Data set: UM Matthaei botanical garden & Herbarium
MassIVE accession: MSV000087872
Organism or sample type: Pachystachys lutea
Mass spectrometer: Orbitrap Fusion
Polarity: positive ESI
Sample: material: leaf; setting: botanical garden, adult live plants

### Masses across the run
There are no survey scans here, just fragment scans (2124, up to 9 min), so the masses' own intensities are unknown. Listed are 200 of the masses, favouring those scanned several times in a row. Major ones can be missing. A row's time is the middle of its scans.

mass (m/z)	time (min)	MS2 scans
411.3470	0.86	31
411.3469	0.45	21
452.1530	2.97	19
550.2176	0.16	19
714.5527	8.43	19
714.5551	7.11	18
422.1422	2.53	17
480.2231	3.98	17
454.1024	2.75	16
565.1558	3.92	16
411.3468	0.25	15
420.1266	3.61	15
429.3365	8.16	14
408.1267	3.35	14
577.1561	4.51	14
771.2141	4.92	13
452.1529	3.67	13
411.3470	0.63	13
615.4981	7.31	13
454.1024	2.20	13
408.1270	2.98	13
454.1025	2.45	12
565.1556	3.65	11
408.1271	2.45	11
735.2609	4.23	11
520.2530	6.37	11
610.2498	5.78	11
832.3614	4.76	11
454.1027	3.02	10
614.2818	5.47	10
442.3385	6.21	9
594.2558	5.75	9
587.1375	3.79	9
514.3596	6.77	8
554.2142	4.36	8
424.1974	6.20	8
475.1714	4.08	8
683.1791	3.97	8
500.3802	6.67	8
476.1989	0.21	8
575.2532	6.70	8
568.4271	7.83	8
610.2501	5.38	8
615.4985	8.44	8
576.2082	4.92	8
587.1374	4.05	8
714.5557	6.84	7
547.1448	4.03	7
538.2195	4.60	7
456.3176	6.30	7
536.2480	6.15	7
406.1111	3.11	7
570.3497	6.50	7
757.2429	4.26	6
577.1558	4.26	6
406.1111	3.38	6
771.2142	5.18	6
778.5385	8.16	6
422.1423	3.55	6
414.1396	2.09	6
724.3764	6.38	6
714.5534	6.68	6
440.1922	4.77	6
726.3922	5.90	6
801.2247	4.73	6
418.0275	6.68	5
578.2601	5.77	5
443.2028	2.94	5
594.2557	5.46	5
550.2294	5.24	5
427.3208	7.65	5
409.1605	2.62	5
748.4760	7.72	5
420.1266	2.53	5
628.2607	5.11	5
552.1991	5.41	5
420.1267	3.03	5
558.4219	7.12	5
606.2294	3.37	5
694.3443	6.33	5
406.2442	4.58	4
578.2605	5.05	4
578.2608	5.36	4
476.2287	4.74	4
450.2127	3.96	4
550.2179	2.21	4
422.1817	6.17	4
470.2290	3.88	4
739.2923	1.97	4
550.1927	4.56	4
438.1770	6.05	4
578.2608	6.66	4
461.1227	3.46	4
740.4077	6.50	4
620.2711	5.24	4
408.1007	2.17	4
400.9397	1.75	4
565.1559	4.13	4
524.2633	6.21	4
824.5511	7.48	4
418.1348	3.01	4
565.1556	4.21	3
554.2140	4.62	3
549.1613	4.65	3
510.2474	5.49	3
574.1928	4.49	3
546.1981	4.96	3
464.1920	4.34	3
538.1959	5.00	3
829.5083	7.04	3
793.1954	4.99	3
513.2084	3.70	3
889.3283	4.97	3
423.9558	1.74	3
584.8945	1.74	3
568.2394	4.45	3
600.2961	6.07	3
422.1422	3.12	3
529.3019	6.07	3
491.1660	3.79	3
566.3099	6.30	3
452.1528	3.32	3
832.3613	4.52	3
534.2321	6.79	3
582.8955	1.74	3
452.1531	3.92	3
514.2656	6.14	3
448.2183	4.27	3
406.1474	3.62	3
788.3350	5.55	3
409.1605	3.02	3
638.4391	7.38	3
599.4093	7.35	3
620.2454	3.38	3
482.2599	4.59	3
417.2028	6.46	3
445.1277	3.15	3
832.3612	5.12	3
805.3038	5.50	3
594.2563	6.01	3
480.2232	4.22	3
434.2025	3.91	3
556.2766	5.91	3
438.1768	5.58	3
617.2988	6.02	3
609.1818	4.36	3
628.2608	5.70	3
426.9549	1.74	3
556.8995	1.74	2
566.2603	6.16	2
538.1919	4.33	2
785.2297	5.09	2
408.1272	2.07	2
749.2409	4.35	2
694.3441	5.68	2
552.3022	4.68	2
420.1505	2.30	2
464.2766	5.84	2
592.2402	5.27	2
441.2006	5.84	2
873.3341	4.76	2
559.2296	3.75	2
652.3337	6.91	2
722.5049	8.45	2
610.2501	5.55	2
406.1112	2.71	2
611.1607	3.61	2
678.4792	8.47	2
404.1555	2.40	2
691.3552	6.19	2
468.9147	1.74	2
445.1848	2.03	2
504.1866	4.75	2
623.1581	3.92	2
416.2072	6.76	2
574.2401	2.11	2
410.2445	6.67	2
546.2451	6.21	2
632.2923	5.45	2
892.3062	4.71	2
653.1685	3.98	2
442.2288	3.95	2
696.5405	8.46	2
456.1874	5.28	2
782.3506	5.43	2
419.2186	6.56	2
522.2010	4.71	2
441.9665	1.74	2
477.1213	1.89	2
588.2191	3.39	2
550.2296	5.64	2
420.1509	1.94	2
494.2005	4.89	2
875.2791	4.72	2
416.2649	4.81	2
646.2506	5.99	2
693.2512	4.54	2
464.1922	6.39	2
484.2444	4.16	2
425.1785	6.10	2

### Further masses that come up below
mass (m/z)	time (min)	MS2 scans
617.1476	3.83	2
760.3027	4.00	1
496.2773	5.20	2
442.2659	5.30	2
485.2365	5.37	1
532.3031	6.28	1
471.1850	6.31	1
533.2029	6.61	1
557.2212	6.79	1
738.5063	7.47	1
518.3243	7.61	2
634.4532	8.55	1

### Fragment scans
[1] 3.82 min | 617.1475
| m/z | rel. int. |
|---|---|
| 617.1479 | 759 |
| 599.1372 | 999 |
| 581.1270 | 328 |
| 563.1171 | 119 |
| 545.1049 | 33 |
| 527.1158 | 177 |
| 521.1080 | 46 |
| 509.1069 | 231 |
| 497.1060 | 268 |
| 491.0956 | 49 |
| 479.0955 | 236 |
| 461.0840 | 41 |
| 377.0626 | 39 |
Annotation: [M+Na]+ of C27H30O15, probably Vicenin 2, O=c1cc(-c2ccc(O)cc2)oc2c(C3OC(CO)C(O)C(O)C3O)c(O)c(C3OC(CO)C(O)C(O)C3O)c(O)c12. (p = 0.83).
Ranked candidates for C27H30O15 [M+Na]+: Vicenin 2, O=c1cc(-c2ccc(O)cc2)oc2c(C3OC(CO)C(O)C(O)C3O)c(O)c(C3OC(CO)C(O)C(O)C3O)c(O)c12: 0.83; O=c1c(-c2ccc(O)cc2)coc2c(C3OC(CO)C(O)C(O)C3O)c(O)c(C3OC(CO)C(O)C(O)C3O)c(O)c12: 0.04; something else: 0.13
Peak formulas, by exact mass: 479.0955 C23H20NaO10+; 497.1060 C23H22NaO11+; 527.1158 C24H24NaO12+; 599.1372 C27H28NaO14+; 617.1479 precursor

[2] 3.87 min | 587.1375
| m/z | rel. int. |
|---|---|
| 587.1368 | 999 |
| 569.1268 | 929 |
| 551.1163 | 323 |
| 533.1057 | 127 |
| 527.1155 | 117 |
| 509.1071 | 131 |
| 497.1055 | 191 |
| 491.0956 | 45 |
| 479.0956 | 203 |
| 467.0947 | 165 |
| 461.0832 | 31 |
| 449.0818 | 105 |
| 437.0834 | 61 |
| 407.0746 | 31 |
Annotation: Level 3: C26H28O14 | [M+Na]+ | Schaftoside or isomer | O=c1cc(-c2ccc(O)cc2)oc2c(C3OCC(O)C(O)C3O)c(O)c(C3OC(CO)C(O)C(O)C3O)c(O)c12 Ambiguous: Isoschaftoside (O=c1cc(-c2ccc(O)cc2)oc2c(C3OC(CO)C(O)C(O)C3O)c(O)c(C3OCC(O)C(O)C3O)c(O)c12) fits too. Belongs to Phenylpropanoids and polyketides / Flavonoids.
Peak formulas, by exact mass: 407.0746 C20H16NaO8+; 437.0834 C21H18NaO9+; 467.0947 C22H20NaO10+; 479.0956 C23H20NaO10+; 497.1055 C23H22NaO11+; 527.1155 C24H24NaO12+; 569.1268 C26H26NaO13+; 587.1368 precursor

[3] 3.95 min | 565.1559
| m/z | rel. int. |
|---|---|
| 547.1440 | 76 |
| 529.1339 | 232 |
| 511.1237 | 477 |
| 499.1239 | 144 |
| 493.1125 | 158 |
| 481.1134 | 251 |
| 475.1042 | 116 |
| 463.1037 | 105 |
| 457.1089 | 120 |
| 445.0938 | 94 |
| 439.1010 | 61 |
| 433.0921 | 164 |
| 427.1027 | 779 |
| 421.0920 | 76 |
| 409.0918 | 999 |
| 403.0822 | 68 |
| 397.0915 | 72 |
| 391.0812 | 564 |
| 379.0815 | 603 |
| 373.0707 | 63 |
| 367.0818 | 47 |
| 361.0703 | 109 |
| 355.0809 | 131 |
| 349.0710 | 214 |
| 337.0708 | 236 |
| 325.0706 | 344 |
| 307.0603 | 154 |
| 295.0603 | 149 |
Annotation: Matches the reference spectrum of Isoschaftoside. Formula C26H28O14, ion [M+H]+, structure O=c1cc(-c2ccc(O)cc2)oc2c(C3OC(CO)C(O)C(O)C3O)c(O)c(C3OCC(O)C(O)C3O)c(O)c12. Ambiguous: Schaftoside (O=c1cc(-c2ccc(O)cc2)oc2c(C3OCC(O)C(O)C3O)c(O)c(C3OC(CO)C(O)C(O)C3O)c(O)c12) fits too. (Flavonoids).
Peak formulas, by exact mass: 295.0603 C17H11O5+; 307.0603 C18H11O5+; 325.0706 C18H13O6+; 337.0708 C19H13O6+; 355.0809 C19H15O7+; 367.0818 C20H15O7+; 403.0822 C23H15O7+; 421.0920 C23H17O8+; 427.1027 C22H19O9+; 433.0921 C24H17O8+; 445.0938 C25H17O8+; 463.1037 C25H19O9+; 475.1042 C26H19O9+; 481.1134 C25H21O10+; 493.1125 C26H21O10+; 499.1239 C25H23O11+; 511.1237 C26H23O11+; 529.1339 C26H25O12+

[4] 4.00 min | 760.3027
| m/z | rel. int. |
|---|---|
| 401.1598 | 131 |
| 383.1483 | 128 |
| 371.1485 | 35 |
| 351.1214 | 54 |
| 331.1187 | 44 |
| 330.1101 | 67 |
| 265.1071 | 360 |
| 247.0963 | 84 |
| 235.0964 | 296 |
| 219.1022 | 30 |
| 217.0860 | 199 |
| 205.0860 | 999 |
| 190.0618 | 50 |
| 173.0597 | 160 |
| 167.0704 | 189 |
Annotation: Eleutheroside E, C34H46O18, [M+NH4]+, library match (level 2). SMILES COc1cc(C2OCC3C(c4cc(OC)c(OC5OC(CO)C(O)C(O)C5O)c(OC)c4)OCC23)cc(OC)c1OC1OC(CO)C(O)C(O)C1O A positional isomer or stereoisomer could give the same spectrum. Class: Lignans, neolignans and related compounds > Lignan glycosides.
Peak formulas, by exact mass: 167.0704 C9H11O3+; 173.0597 C11H9O2+; 205.0860 C12H13O3+; 217.0860 C13H13O3+; 219.1022 C13H15O3+; 235.0964 C13H15O4+; 247.0963 C14H15O4+; 265.1071 C14H17O5+; 331.1187 C18H19O6+; 371.1485 C21H23O6+; 383.1483 C22H23O6+; 401.1598 C22H25O7+

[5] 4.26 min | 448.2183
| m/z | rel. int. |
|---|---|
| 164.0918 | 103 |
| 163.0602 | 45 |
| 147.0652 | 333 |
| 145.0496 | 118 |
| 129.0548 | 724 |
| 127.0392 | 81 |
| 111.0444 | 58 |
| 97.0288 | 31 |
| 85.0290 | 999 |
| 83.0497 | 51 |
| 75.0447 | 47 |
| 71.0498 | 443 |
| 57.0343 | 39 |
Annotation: Tentatively CC1OC(OC2C(O)C(CO)OC(OCCc3ccccc3)C2O)C(O)C(O)C1O or a related isomer (C20H30O10, [M+NH4]+). (p = 0.52).
Peak formulas, by exact mass: 71.0498 C4H7O+; 75.0447 C3H7O2+; 83.0497 C5H7O+; 85.0290 C4H5O2+; 111.0444 C6H7O2+; 127.0392 C6H7O3+; 129.0548 C6H9O3+; 145.0496 C6H9O4+; 147.0652 C6H11O4+; 163.0602 C6H11O5+; 164.0918 C6H14NO4+

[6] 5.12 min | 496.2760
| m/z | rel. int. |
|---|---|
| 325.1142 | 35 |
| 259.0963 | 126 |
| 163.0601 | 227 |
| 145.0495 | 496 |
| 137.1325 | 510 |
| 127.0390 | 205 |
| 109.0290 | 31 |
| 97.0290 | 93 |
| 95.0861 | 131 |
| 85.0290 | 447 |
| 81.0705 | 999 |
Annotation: Tentatively Jasminoside N, CC(C)=CCCC(C)=CCOC1OC(COC2OC(CO)C(O)C(O)C2O)C(O)C(O)C1O or a related isomer (C22H38O11, [M+NH4]+). (p = 0.51). Likely class: Prenol lipids.
Ranked candidates for C22H38O11 [M+NH4]+: Jasminoside N, CC(C)=CCCC(C)=CCOC1OC(COC2OC(CO)C(O)C(O)C2O)C(O)C(O)C1O: 0.12; C=CC(C)(CCC=C(C)C)OC1OC(CO)C(OC2OC(CO)C(O)C(O)C2O)C(O)C1O: 0.09; CC(C)=CCCC(C)=CCOC1OC(CO)C(OC2OC(CO)C(O)C(O)C2O)C(O)C1O: 0.06; C=CC(C)(CCC=C(C)C)OC1OC(COC2OC(CO)C(O)C(O)C2O)C(O)C(O)C1O (in silico): 0.03; something else: 0.70
Peak formulas, by exact mass: 81.0705 C6H9+; 85.0290 C4H5O2+; 95.0861 C7H11+; 97.0290 C5H5O2+; 127.0390 C6H7O3+; 137.1325 C10H17+; 145.0495 C6H9O4+; 163.0601 C6H11O5+; 259.0963 C15H15O4+

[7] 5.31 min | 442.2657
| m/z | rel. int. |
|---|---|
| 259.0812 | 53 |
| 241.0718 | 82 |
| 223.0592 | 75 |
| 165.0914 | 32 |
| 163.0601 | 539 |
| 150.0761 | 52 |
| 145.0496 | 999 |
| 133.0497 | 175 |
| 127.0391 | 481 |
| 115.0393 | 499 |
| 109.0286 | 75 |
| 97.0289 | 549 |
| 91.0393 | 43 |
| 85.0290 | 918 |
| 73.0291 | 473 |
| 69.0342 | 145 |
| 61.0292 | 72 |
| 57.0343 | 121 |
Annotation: 2-octoxy-6-[[(2S,3R,4S,5R)-3,4,5-trihydroxyoxan-2-yl]oxymethyl]oxane-3,4,5-triol, C19H36O10, [M+NH4]+, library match (level 2). SMILES CCCCCCCCOC1OC(COC2OCC(O)C(O)C2O)C(O)C(O)C1O Stereochemistry is not determined. Compound class: Fatty Acyls.
Peak formulas, by exact mass: 57.0343 C3H5O+; 61.0292 C2H5O2+; 69.0342 C4H5O+; 73.0291 C3H5O2+; 85.0290 C4H5O2+; 91.0393 C3H7O3+; 97.0289 C5H5O2+; 109.0286 C6H5O2+; 115.0393 C5H7O3+; 127.0391 C6H7O3+; 133.0497 C5H9O4+; 145.0496 C6H9O4+; 150.0761 C5H12NO4+; 163.0601 C6H11O5+; 241.0718 C11H13O6+

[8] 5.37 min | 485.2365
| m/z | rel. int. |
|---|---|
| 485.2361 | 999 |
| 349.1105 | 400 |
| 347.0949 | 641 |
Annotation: Tentatively Linalool-3-Rutinoside, C=CC(C)(CCC=C(C)C)OC1OC(COC2OC(C)C(O)C(O)C2O)C(O)C(O)C1O or a related isomer (C22H38O10, [M+Na]+). (p = 0.51).
Ranked candidates for C22H38O10 [M+Na]+: Linalool-3-Rutinoside, C=CC(C)(CCC=C(C)C)OC1OC(COC2OC(C)C(O)C(O)C2O)C(O)C(O)C1O: 0.27; C=CC(C)(CCC=C(C)C)OC1OC(CO)C(O)C(OC2OC(C)C(O)C(O)C2O)C1O: 0.05; C=CC(C)(CCC=C(C)C)OC1OC(CO)C(O)C(O)C1OC1OC(C)C(O)C(O)C1O: 0.04; something else: 0.64
Peak formulas, by exact mass: 347.0949 C12H20NaO10+; 349.1105 C12H22NaO10+; 485.2361 precursor

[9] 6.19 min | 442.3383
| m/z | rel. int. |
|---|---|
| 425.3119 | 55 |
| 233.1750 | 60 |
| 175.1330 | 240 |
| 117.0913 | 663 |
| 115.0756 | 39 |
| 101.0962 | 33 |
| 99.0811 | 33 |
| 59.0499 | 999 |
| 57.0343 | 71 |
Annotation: [M+NH4]+ of C21H44O8, probably PPG (7), CC(O)COC(C)COC(C)COC(C)COC(C)COC(C)COC(C)CO. (p = 0.86). Likely class: Organooxygen compounds.
Ranked candidates for C21H44O8 [M+NH4]+: PPG (7), CC(O)COC(C)COC(C)COC(C)COC(C)COC(C)COC(C)CO: 0.86; CC(O)COCC(C)OCC(C)OCC(C)OCC(C)OCC(C)OCC(C)O: 0.03; something else: 0.11
Peak formulas, by exact mass: 57.0343 C3H5O+; 59.0499 C3H7O+; 117.0913 C6H13O2+; 175.1330 C9H19O3+; 233.1750 C12H25O4+; 425.3119 C21H45O8+

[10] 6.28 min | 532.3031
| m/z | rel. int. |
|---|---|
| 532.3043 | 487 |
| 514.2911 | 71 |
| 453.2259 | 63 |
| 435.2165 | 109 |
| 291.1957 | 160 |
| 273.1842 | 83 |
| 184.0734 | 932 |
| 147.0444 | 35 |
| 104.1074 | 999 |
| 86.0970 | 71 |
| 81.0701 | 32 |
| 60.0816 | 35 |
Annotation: Likely the lipid PC 18:3 (C26H46NO8P, [M+H]+). (p = 0.73).
Peak formulas, by exact mass: 86.0970 C5H12N+; 104.1074 C5H14NO+; 184.0734 C5H15NO4P+; 273.1842 C18H25O2+; 291.1957 C18H27O3+; 435.2165 C20H36O8P+; 532.3043 precursor

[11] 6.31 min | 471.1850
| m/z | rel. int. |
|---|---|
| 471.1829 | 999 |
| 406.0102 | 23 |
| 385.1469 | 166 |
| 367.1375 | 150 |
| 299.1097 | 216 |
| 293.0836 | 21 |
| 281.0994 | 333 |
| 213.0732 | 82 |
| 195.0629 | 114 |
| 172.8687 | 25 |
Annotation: [M+Na]+ of C20H32O11, probably CC(O)CC(=O)OC(C)CC(=O)OC(C)CC(=O)OC(C)CC(=O)OC(C)CC(=O)O. (p = 0.78).
Ranked candidates for C20H32O11 [M+Na]+: CC(O)CC(=O)OC(C)CC(=O)OC(C)CC(=O)OC(C)CC(=O)OC(C)CC(=O)O: 0.78; something else: 0.22
Peak formulas, by exact mass: 195.0629 C8H12NaO4+; 213.0732 C8H14NaO5+; 281.0994 C12H18NaO6+; 293.0836 C9H18NaO9+; 299.1097 C12H20NaO7+; 367.1375 C16H24NaO8+; 385.1469 C16H26NaO9+; 471.1829 precursor

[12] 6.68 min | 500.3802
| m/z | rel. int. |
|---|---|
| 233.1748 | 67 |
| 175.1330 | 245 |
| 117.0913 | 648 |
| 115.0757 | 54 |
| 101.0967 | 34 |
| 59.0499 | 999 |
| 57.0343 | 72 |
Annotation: [M+NH4]+ of C24H50O9, probably PPG (8), CC(O)COC(C)COC(C)COC(C)COC(C)COC(C)COC(C)COC(C)CO. (p = 0.72). Likely class: Organooxygen compounds.
Ranked candidates for C24H50O9 [M+NH4]+: PPG (8), CC(O)COC(C)COC(C)COC(C)COC(C)COC(C)COC(C)COC(C)CO: 0.72; CC(O)COC(C)COC(C)COC(C)COCC(C)OCC(C)OCC(C)OCC(C)O: 0.06; something else: 0.22
Peak formulas, by exact mass: 57.0343 C3H5O+; 59.0499 C3H7O+; 115.0757 C6H11O2+; 117.0913 C6H13O2+; 175.1330 C9H19O3+; 233.1748 C12H25O4+

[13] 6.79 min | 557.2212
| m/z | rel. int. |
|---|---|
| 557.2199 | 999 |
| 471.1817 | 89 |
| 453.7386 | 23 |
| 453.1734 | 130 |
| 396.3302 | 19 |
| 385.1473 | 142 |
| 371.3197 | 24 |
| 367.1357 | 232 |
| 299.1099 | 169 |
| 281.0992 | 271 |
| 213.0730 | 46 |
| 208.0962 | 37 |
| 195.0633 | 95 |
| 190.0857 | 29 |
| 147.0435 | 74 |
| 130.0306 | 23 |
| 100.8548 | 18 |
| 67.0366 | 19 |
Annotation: [M+Na]+ of C24H38O13, probably CC(O)CC(=O)OC(C)CC(=O)OC(C)CC(=O)OC(C)CC(=O)OC(C)CC(=O)OC(C)CC(=O)O. (p = 0.78). Likely class: Carboxylic acids and derivatives.
Ranked candidates for C24H38O13 [M+Na]+: CC(O)CC(=O)OC(C)CC(=O)OC(C)CC(=O)OC(C)CC(=O)OC(C)CC(=O)OC(C)CC(=O)O: 0.78; something else: 0.22
Peak formulas, by exact mass: 147.0435 C9H7O2+; 195.0633 C8H12NaO4+; 213.0730 C8H14NaO5+; 281.0992 C12H18NaO6+; 299.1099 C12H20NaO7+; 367.1357 C16H24NaO8+; 385.1473 C16H26NaO9+; 453.1734 C20H30NaO10+; 557.2199 precursor

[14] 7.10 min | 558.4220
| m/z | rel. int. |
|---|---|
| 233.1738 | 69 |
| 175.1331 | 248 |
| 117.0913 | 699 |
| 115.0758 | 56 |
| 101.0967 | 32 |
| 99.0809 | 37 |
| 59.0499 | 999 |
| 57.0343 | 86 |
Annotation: C27H56O10, seen as [M+NH4]+; assigned to PPG (9), CC(O)COC(C)COC(C)COC(C)COC(C)COC(C)COC(C)COC(C)COC(C)CO. (p = 0.97). Likely class: Organooxygen compounds.
Ranked candidates for C27H56O10 [M+NH4]+: PPG (9), CC(O)COC(C)COC(C)COC(C)COC(C)COC(C)COC(C)COC(C)COC(C)CO: 0.97; something else: 0.03
Peak formulas, by exact mass: 57.0343 C3H5O+; 59.0499 C3H7O+; 115.0758 C6H11O2+; 117.0913 C6H13O2+; 175.1331 C9H19O3+

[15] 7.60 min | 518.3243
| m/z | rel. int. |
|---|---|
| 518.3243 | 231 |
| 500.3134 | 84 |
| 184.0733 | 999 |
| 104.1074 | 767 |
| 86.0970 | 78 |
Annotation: [M+H]+ of LPC 18:3, C26H48NO7P (rule-based lipid annotation).
Peak formulas, by exact mass: 86.0970 C5H12N+; 104.1074 C5H14NO+; 184.0733 C5H15NO4P+; 500.3134 C26H47NO6P+; 518.3243 precursor

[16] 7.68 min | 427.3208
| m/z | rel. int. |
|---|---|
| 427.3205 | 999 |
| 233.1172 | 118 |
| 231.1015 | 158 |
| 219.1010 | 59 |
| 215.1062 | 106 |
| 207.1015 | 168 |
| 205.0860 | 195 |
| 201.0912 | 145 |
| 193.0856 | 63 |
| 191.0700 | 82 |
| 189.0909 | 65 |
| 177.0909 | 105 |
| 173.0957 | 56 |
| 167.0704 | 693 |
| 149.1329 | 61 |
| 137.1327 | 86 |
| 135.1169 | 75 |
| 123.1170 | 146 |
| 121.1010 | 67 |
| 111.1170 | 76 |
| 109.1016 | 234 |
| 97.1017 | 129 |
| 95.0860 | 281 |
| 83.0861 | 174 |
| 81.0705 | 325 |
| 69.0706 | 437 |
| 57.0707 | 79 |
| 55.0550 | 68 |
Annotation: Tentatively CC(C)=CCCC(C)=CCCC(C)=CCCC1(C)CCc2c(C)c(C)c(O)c(O)c2O1 or a related isomer (C28H42O3, [M+H]+). (p = 0.51).
Peak formulas, by exact mass: 55.0550 C4H7+; 57.0707 C4H9+; 69.0706 C5H9+; 81.0705 C6H9+; 83.0861 C6H11+; 95.0860 C7H11+; 97.1017 C7H13+; 109.1016 C8H13+; 111.1170 C8H15+; 121.1010 C9H13+; 123.1170 C9H15+; 135.1169 C10H15+; 137.1327 C10H17+; 149.1329 C11H17+; 167.0704 C9H11O3+; 173.0957 C12H13O+; 177.0909 C11H13O2+; 189.0909 C12H13O2+; 191.0700 C11H11O3+; 193.0856 C11H13O3+; 201.0912 C13H13O2+; 205.0860 C12H13O3+; 207.1015 C12H15O3+; 215.1062 C14H15O2+; 219.1010 C13H15O3+; 231.1015 C14H15O3+; 233.1172 C14H17O3+; 427.3205 precursor

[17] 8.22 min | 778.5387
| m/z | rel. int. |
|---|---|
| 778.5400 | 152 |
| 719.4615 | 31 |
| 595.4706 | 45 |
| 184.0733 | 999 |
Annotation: Lipid PC 36:6 (C44H76NO8P, [M+H]+); chains and positions are not fixed. (p = 0.97).
Peak formulas, by exact mass: 184.0733 C5H15NO4P+; 778.5400 precursor

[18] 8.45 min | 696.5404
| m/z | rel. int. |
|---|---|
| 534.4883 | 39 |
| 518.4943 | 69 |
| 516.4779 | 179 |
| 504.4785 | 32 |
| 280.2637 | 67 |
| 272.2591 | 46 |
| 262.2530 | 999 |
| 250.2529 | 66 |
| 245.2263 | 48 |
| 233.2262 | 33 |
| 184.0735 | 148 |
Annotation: A weak lead: HexCer 34:3;O2, C40H73NO8, [M+H]+. (p = 0.54).
Peak formulas, by exact mass: 245.2263 C18H29+; 250.2529 C17H32N+; 262.2530 C18H32N+; 272.2591 C16H34NO2+; 280.2637 C18H34NO+; 516.4779 C34H62NO2+; 518.4943 C34H64NO2+

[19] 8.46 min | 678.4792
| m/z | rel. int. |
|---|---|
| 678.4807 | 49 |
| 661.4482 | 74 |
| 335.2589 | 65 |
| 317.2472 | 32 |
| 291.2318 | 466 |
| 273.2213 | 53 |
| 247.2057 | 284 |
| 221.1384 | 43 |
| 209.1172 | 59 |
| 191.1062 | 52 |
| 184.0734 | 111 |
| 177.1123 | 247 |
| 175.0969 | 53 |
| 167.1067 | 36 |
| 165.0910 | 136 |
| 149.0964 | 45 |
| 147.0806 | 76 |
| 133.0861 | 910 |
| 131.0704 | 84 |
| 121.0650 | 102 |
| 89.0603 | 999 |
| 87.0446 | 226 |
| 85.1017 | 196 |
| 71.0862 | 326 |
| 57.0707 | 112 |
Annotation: Tentatively CCCCCCCCCc1ccc(OCCOCCOCCOCCOCCOCCOCCOCCOCCOCCO)cc1 or a related isomer (C35H64O11, [M+NH4]+). (p = 0.52). Likely class: Phenol ethers.
Ranked candidates for C35H64O11 [M+NH4]+: CCCCCCCCCc1ccc(OCCOCCOCCOCCOCCOCCOCCOCCOCCOCCO)cc1: 0.18; CCCCCCC(C)(C)c1ccc(OCCOCCOCCOCCOCCOCCOCCOCCOCCOCCO)cc1: 0.14; CC(C)CC(C)CC(C)c1ccc(OCCOCCOCCOCCOCCOCCOCCOCCOCCOCCO)cc1: 0.06; something else: 0.62
Peak formulas, by exact mass: 57.0707 C4H9+; 71.0862 C5H11+; 85.1017 C6H13+; 87.0446 C4H7O2+; 89.0603 C4H9O2+; 121.0650 C8H9O+; 131.0704 C6H11O3+; 133.0861 C6H13O3+; 147.0806 C10H11O+; 149.0964 C10H13O+; 165.0910 C10H13O2+; 175.0969 C8H15O4+; 177.1123 C8H17O4+; 191.1062 C12H15O2+; 209.1172 C12H17O3+; 221.1384 C10H21O5+; 247.2057 C17H27O+; 273.2213 C19H29O+; 291.2318 C19H31O2+; 335.2589 C21H35O3+; 678.4807 precursor

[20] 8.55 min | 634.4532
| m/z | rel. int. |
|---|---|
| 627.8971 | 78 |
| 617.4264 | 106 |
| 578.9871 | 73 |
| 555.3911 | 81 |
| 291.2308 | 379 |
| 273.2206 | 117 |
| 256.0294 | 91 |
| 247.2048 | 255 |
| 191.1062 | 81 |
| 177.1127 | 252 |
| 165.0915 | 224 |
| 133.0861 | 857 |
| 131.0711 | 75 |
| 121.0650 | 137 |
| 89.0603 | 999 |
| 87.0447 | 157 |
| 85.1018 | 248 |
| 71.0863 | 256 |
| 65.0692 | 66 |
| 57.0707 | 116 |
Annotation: [M+NH4]+, C33H60O10, CCCCCCCCCc1ccc(OCCOCCOCCOCCOCCOCCOCCOCCOCCO)cc1, Nonoxynol-9 [level 2]. Class: Benzenoids > Phenol ethers.
Peak formulas, by exact mass: 57.0707 C4H9+ (piece *CCCC); 71.0863 C5H11+ (piece *CCCCC); 85.1018 C6H13+ (piece *CCCCCC); 87.0447 C4H7O2+; 89.0603 C4H9O2+ (piece *CCOCCO); 121.0650 C8H9O+; 131.0711 C6H11O3+; 133.0861 C6H13O3+ (piece *CCOCCOCCO); 165.0915 C10H13O2+; 177.1127 C8H17O4+ (piece *CCOCCOCCOCCO); 191.1062 C12H15O2+; 273.2206 C19H29O+; 617.4264 C33H61O10+

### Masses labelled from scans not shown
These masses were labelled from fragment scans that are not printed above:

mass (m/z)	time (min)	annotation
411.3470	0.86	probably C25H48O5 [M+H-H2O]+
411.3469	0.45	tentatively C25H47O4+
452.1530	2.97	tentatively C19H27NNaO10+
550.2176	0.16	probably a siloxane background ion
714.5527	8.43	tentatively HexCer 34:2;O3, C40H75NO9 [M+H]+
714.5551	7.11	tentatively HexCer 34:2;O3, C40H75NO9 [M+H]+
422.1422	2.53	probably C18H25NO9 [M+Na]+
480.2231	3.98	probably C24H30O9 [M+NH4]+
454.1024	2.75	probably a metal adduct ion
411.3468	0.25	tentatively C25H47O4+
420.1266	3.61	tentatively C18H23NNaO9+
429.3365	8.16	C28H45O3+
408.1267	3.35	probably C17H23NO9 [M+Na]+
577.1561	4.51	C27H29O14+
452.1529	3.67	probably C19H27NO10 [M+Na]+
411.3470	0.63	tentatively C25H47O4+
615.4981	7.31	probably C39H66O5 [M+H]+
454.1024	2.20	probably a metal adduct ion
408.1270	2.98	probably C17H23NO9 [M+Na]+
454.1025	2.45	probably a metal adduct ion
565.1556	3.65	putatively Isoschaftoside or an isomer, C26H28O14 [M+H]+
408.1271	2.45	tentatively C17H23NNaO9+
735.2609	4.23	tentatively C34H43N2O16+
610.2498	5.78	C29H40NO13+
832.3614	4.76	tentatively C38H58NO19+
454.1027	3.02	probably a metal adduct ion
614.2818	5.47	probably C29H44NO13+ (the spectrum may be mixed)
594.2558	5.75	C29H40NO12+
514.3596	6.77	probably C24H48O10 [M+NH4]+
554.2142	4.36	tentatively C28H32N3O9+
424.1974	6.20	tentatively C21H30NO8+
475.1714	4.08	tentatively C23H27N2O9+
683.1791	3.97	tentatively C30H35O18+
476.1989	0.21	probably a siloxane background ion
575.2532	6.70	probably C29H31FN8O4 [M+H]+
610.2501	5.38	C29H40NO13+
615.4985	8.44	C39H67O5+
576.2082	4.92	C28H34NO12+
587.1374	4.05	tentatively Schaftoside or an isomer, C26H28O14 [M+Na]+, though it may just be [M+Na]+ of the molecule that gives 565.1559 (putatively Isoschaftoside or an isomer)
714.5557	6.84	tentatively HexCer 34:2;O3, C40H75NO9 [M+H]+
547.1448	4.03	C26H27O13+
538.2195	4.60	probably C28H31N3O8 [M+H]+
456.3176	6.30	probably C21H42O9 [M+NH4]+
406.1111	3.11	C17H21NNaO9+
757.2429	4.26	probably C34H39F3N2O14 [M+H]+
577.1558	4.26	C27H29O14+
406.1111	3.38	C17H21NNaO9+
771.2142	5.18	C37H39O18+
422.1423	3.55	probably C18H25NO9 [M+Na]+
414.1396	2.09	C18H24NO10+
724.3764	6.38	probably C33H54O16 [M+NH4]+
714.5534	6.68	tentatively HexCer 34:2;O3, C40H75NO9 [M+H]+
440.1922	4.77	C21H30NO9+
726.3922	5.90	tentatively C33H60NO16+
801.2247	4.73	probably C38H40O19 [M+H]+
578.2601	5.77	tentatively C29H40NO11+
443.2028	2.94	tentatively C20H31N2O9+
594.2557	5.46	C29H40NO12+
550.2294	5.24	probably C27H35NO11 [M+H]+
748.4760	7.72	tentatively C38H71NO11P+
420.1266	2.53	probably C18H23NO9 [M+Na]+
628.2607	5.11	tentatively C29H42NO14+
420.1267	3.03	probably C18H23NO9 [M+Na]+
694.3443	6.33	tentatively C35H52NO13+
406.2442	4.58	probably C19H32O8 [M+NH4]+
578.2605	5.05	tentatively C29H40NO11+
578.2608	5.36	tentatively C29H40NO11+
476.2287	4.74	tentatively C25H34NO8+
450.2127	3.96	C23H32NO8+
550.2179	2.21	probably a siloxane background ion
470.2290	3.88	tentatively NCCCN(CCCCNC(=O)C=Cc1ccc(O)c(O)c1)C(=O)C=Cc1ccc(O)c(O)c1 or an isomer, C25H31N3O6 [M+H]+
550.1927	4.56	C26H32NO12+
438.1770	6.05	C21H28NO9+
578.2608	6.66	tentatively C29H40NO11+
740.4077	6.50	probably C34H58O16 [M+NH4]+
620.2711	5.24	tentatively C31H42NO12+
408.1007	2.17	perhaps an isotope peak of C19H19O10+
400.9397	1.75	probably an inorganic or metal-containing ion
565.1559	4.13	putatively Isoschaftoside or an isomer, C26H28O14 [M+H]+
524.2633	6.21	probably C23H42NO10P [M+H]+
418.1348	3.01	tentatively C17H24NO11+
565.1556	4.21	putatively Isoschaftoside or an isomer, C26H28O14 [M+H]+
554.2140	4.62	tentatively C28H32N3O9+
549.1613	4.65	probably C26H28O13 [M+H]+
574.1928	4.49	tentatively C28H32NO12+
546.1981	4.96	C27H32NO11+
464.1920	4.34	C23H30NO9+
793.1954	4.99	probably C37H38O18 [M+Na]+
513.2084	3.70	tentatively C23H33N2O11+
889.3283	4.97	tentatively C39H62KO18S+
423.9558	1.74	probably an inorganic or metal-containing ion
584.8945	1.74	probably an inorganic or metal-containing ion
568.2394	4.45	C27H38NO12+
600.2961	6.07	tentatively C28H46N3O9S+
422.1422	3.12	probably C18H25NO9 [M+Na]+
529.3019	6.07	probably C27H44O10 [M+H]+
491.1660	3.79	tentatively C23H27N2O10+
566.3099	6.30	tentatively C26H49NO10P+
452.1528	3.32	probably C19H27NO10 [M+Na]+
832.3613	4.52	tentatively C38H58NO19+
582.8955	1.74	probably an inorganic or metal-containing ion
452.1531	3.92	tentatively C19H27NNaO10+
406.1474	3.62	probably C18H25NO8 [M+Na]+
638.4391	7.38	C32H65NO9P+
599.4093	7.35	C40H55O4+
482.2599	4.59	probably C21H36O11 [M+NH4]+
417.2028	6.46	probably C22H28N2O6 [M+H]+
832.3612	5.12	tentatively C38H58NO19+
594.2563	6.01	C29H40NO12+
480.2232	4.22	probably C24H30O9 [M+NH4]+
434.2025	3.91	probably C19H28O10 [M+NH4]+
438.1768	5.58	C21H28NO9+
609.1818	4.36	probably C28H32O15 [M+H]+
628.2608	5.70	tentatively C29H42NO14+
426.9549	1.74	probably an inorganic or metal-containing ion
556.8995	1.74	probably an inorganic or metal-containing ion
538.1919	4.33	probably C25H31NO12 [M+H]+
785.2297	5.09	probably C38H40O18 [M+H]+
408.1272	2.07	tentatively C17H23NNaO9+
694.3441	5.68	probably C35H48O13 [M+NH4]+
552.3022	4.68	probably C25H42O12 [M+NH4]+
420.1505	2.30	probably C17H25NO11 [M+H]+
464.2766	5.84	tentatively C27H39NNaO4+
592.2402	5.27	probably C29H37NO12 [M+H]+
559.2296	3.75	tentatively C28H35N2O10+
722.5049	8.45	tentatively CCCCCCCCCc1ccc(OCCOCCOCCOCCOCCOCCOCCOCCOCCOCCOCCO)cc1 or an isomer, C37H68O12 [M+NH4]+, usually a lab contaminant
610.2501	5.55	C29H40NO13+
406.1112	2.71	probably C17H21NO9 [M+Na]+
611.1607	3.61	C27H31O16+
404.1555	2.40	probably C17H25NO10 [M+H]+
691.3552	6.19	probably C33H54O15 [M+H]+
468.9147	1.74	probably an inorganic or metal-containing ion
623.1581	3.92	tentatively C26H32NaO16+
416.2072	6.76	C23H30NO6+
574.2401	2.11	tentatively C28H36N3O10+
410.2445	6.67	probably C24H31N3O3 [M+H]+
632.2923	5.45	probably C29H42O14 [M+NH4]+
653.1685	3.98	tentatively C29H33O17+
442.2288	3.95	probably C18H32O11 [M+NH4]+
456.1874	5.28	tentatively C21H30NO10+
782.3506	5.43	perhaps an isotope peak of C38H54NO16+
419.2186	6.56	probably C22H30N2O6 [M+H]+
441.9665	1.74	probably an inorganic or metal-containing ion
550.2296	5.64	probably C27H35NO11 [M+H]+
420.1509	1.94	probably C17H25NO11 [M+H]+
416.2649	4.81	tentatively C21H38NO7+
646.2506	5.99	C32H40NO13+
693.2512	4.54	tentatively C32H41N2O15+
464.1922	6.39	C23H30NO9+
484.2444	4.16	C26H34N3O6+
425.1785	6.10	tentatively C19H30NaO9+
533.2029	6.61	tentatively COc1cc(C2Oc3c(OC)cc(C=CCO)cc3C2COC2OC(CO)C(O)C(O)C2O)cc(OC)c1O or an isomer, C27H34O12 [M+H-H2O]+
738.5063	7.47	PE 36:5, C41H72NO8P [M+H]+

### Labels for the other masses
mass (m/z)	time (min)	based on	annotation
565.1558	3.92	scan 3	putatively Isoschaftoside or an isomer, C26H28O14 [M+H]+
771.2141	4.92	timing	probably [M+H]+ of the molecule that gives 793.1954 (C37H38O18)
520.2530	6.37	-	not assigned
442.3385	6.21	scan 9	likely PPG (7), C21H44O8 [M+NH4]+, usually a lab contaminant
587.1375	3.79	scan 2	tentatively Schaftoside or an isomer, C26H28O14 [M+Na]+
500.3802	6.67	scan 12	likely PPG (8), C24H50O9 [M+NH4]+, usually a lab contaminant
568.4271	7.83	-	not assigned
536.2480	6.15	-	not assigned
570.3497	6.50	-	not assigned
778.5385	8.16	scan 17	PC 36:6, C44H76NO8P [M+H]+
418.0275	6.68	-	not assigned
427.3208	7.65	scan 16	tentatively CC(C)=CCCC(C)=CCCC(C)=CCCC1(C)CCc2c(C)c(C)c(O)c(O)c2O1 or an isomer, C28H42O3 [M+H]+
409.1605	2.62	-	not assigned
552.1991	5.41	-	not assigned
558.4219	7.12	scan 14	PPG (9), C27H56O10 [M+NH4]+, usually a lab contaminant
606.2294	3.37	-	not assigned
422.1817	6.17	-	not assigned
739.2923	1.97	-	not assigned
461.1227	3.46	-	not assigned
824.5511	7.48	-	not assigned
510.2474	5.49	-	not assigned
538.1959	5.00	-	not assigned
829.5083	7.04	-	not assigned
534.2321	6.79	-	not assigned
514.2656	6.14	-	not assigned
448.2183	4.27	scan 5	tentatively CC1OC(OC2C(O)C(CO)OC(OCCc3ccccc3)C2O)C(O)C(O)C1O or an isomer, C20H30O10 [M+NH4]+
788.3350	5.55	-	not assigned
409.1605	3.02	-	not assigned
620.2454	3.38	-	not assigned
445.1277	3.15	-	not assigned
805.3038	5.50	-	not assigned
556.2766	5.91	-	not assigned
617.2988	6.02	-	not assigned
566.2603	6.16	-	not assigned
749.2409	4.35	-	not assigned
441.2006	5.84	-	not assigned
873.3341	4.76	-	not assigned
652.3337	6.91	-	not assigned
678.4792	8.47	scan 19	tentatively CCCCCCCCCc1ccc(OCCOCCOCCOCCOCCOCCOCCOCCOCCOCCO)cc1 or an isomer, C35H64O11 [M+NH4]+, usually a lab contaminant
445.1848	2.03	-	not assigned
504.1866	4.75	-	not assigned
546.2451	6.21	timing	probably [M+Na]+ of the molecule that gives 524.2633 (C23H42NO10P)
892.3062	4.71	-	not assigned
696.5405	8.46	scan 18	tentatively HexCer 34:3;O2, C40H73NO8 [M+H]+
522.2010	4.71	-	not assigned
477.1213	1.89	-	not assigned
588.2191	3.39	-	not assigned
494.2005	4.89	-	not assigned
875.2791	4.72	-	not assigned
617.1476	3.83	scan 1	likely Vicenin 2, C27H30O15 [M+Na]+
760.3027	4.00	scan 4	putatively Eleutheroside E or an isomer, C34H46O18 [M+NH4]+
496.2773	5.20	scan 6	tentatively Jasminoside N or an isomer, C22H38O11 [M+NH4]+
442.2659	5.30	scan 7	putatively 2-octoxy-6-[[(2S,3R,4S,5R)-3,4,5-trihydroxyoxan-2-yl]oxymethyl]oxane-3,4,5-triol or an isomer, C19H36O10 [M+NH4]+
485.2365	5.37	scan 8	tentatively Linalool-3-Rutinoside or an isomer, C22H38O10 [M+Na]+
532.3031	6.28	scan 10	likely PC 18:3, C26H46NO8P [M+H]+
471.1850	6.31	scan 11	likely CC(O)CC(=O)OC(C)CC(=O)OC(C)CC(=O)OC(C)CC(=O)OC(C)CC(=O)O, C20H32O11 [M+Na]+
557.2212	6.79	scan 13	likely CC(O)CC(=O)OC(C)CC(=O)OC(C)CC(=O)OC(C)CC(=O)OC(C)CC(=O)OC(C)CC(=O)O, C24H38O13 [M+Na]+, usually a lab contaminant
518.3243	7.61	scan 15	LPC 18:3, C26H48NO7P [M+H]+
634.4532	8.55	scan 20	putatively Nonoxynol-9, C33H60O10 [M+NH4]+, usually a lab contaminant

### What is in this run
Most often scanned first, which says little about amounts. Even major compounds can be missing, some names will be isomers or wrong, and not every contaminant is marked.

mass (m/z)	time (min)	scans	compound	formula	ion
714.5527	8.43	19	tentatively HexCer 34:2;O3	C40H75NO9	[M+H]+
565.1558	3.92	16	putatively Isoschaftoside or an isomer	C26H28O14	[M+H]+
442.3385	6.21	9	likely PPG (7), usually a lab contaminant	C21H44O8	[M+NH4]+
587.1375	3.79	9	tentatively Schaftoside or an isomer	C26H28O14	[M+Na]+
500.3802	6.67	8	likely PPG (8), usually a lab contaminant	C24H50O9	[M+NH4]+
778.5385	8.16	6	PC 36:6	C44H76NO8P	[M+H]+
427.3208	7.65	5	tentatively CC(C)=CCCC(C)=CCCC(C)=CCCC1(C)CCc2c(C)c(C)c(O)c(O)c2O1 or an isomer	C28H42O3	[M+H]+
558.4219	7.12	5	PPG (9), usually a lab contaminant	C27H56O10	[M+NH4]+
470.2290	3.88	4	tentatively NCCCN(CCCCNC(=O)C=Cc1ccc(O)c(O)c1)C(=O)C=Cc1ccc(O)c(O)c1 or an isomer	C25H31N3O6	[M+H]+
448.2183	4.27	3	tentatively CC1OC(OC2C(O)C(CO)OC(OCCc3ccccc3)C2O)C(O)C(O)C1O or an isomer	C20H30O10	[M+NH4]+
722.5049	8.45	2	tentatively CCCCCCCCCc1ccc(OCCOCCOCCOCCOCCOCCOCCOCCOCCOCCOCCO)cc1 or an isomer, usually a lab contaminant	C37H68O12	[M+NH4]+
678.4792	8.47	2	tentatively CCCCCCCCCc1ccc(OCCOCCOCCOCCOCCOCCOCCOCCOCCOCCO)cc1 or an isomer, usually a lab contaminant	C35H64O11	[M+NH4]+
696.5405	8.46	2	tentatively HexCer 34:3;O2	C40H73NO8	[M+H]+
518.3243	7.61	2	LPC 18:3	C26H48NO7P	[M+H]+
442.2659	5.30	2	putatively 2-octoxy-6-[[(2S,3R,4S,5R)-3,4,5-trihydroxyoxan-2-yl]oxymethyl]oxane-3,4,5-triol or an isomer	C19H36O10	[M+NH4]+
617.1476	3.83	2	likely Vicenin 2	C27H30O15	[M+Na]+
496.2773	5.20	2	tentatively Jasminoside N or an isomer	C22H38O11	[M+NH4]+
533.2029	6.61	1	tentatively COc1cc(C2Oc3c(OC)cc(C=CCO)cc3C2COC2OC(CO)C(O)C(O)C2O)cc(OC)c1O or an isomer	C27H34O12	[M+H-H2O]+
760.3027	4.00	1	putatively Eleutheroside E or an isomer	C34H46O18	[M+NH4]+
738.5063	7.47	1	PE 36:5	C41H72NO8P	[M+H]+
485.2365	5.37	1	tentatively Linalool-3-Rutinoside or an isomer	C22H38O10	[M+Na]+
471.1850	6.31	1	likely CC(O)CC(=O)OC(C)CC(=O)OC(C)CC(=O)OC(C)CC(=O)OC(C)CC(=O)O	C20H32O11	[M+Na]+
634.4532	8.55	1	putatively Nonoxynol-9, usually a lab contaminant	C33H60O10	[M+NH4]+
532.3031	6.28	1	likely PC 18:3	C26H46NO8P	[M+H]+
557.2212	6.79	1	likely CC(O)CC(=O)OC(C)CC(=O)OC(C)CC(=O)OC(C)CC(=O)OC(C)CC(=O)OC(C)CC(=O)O, usually a lab contaminant	C24H38O13	[M+Na]+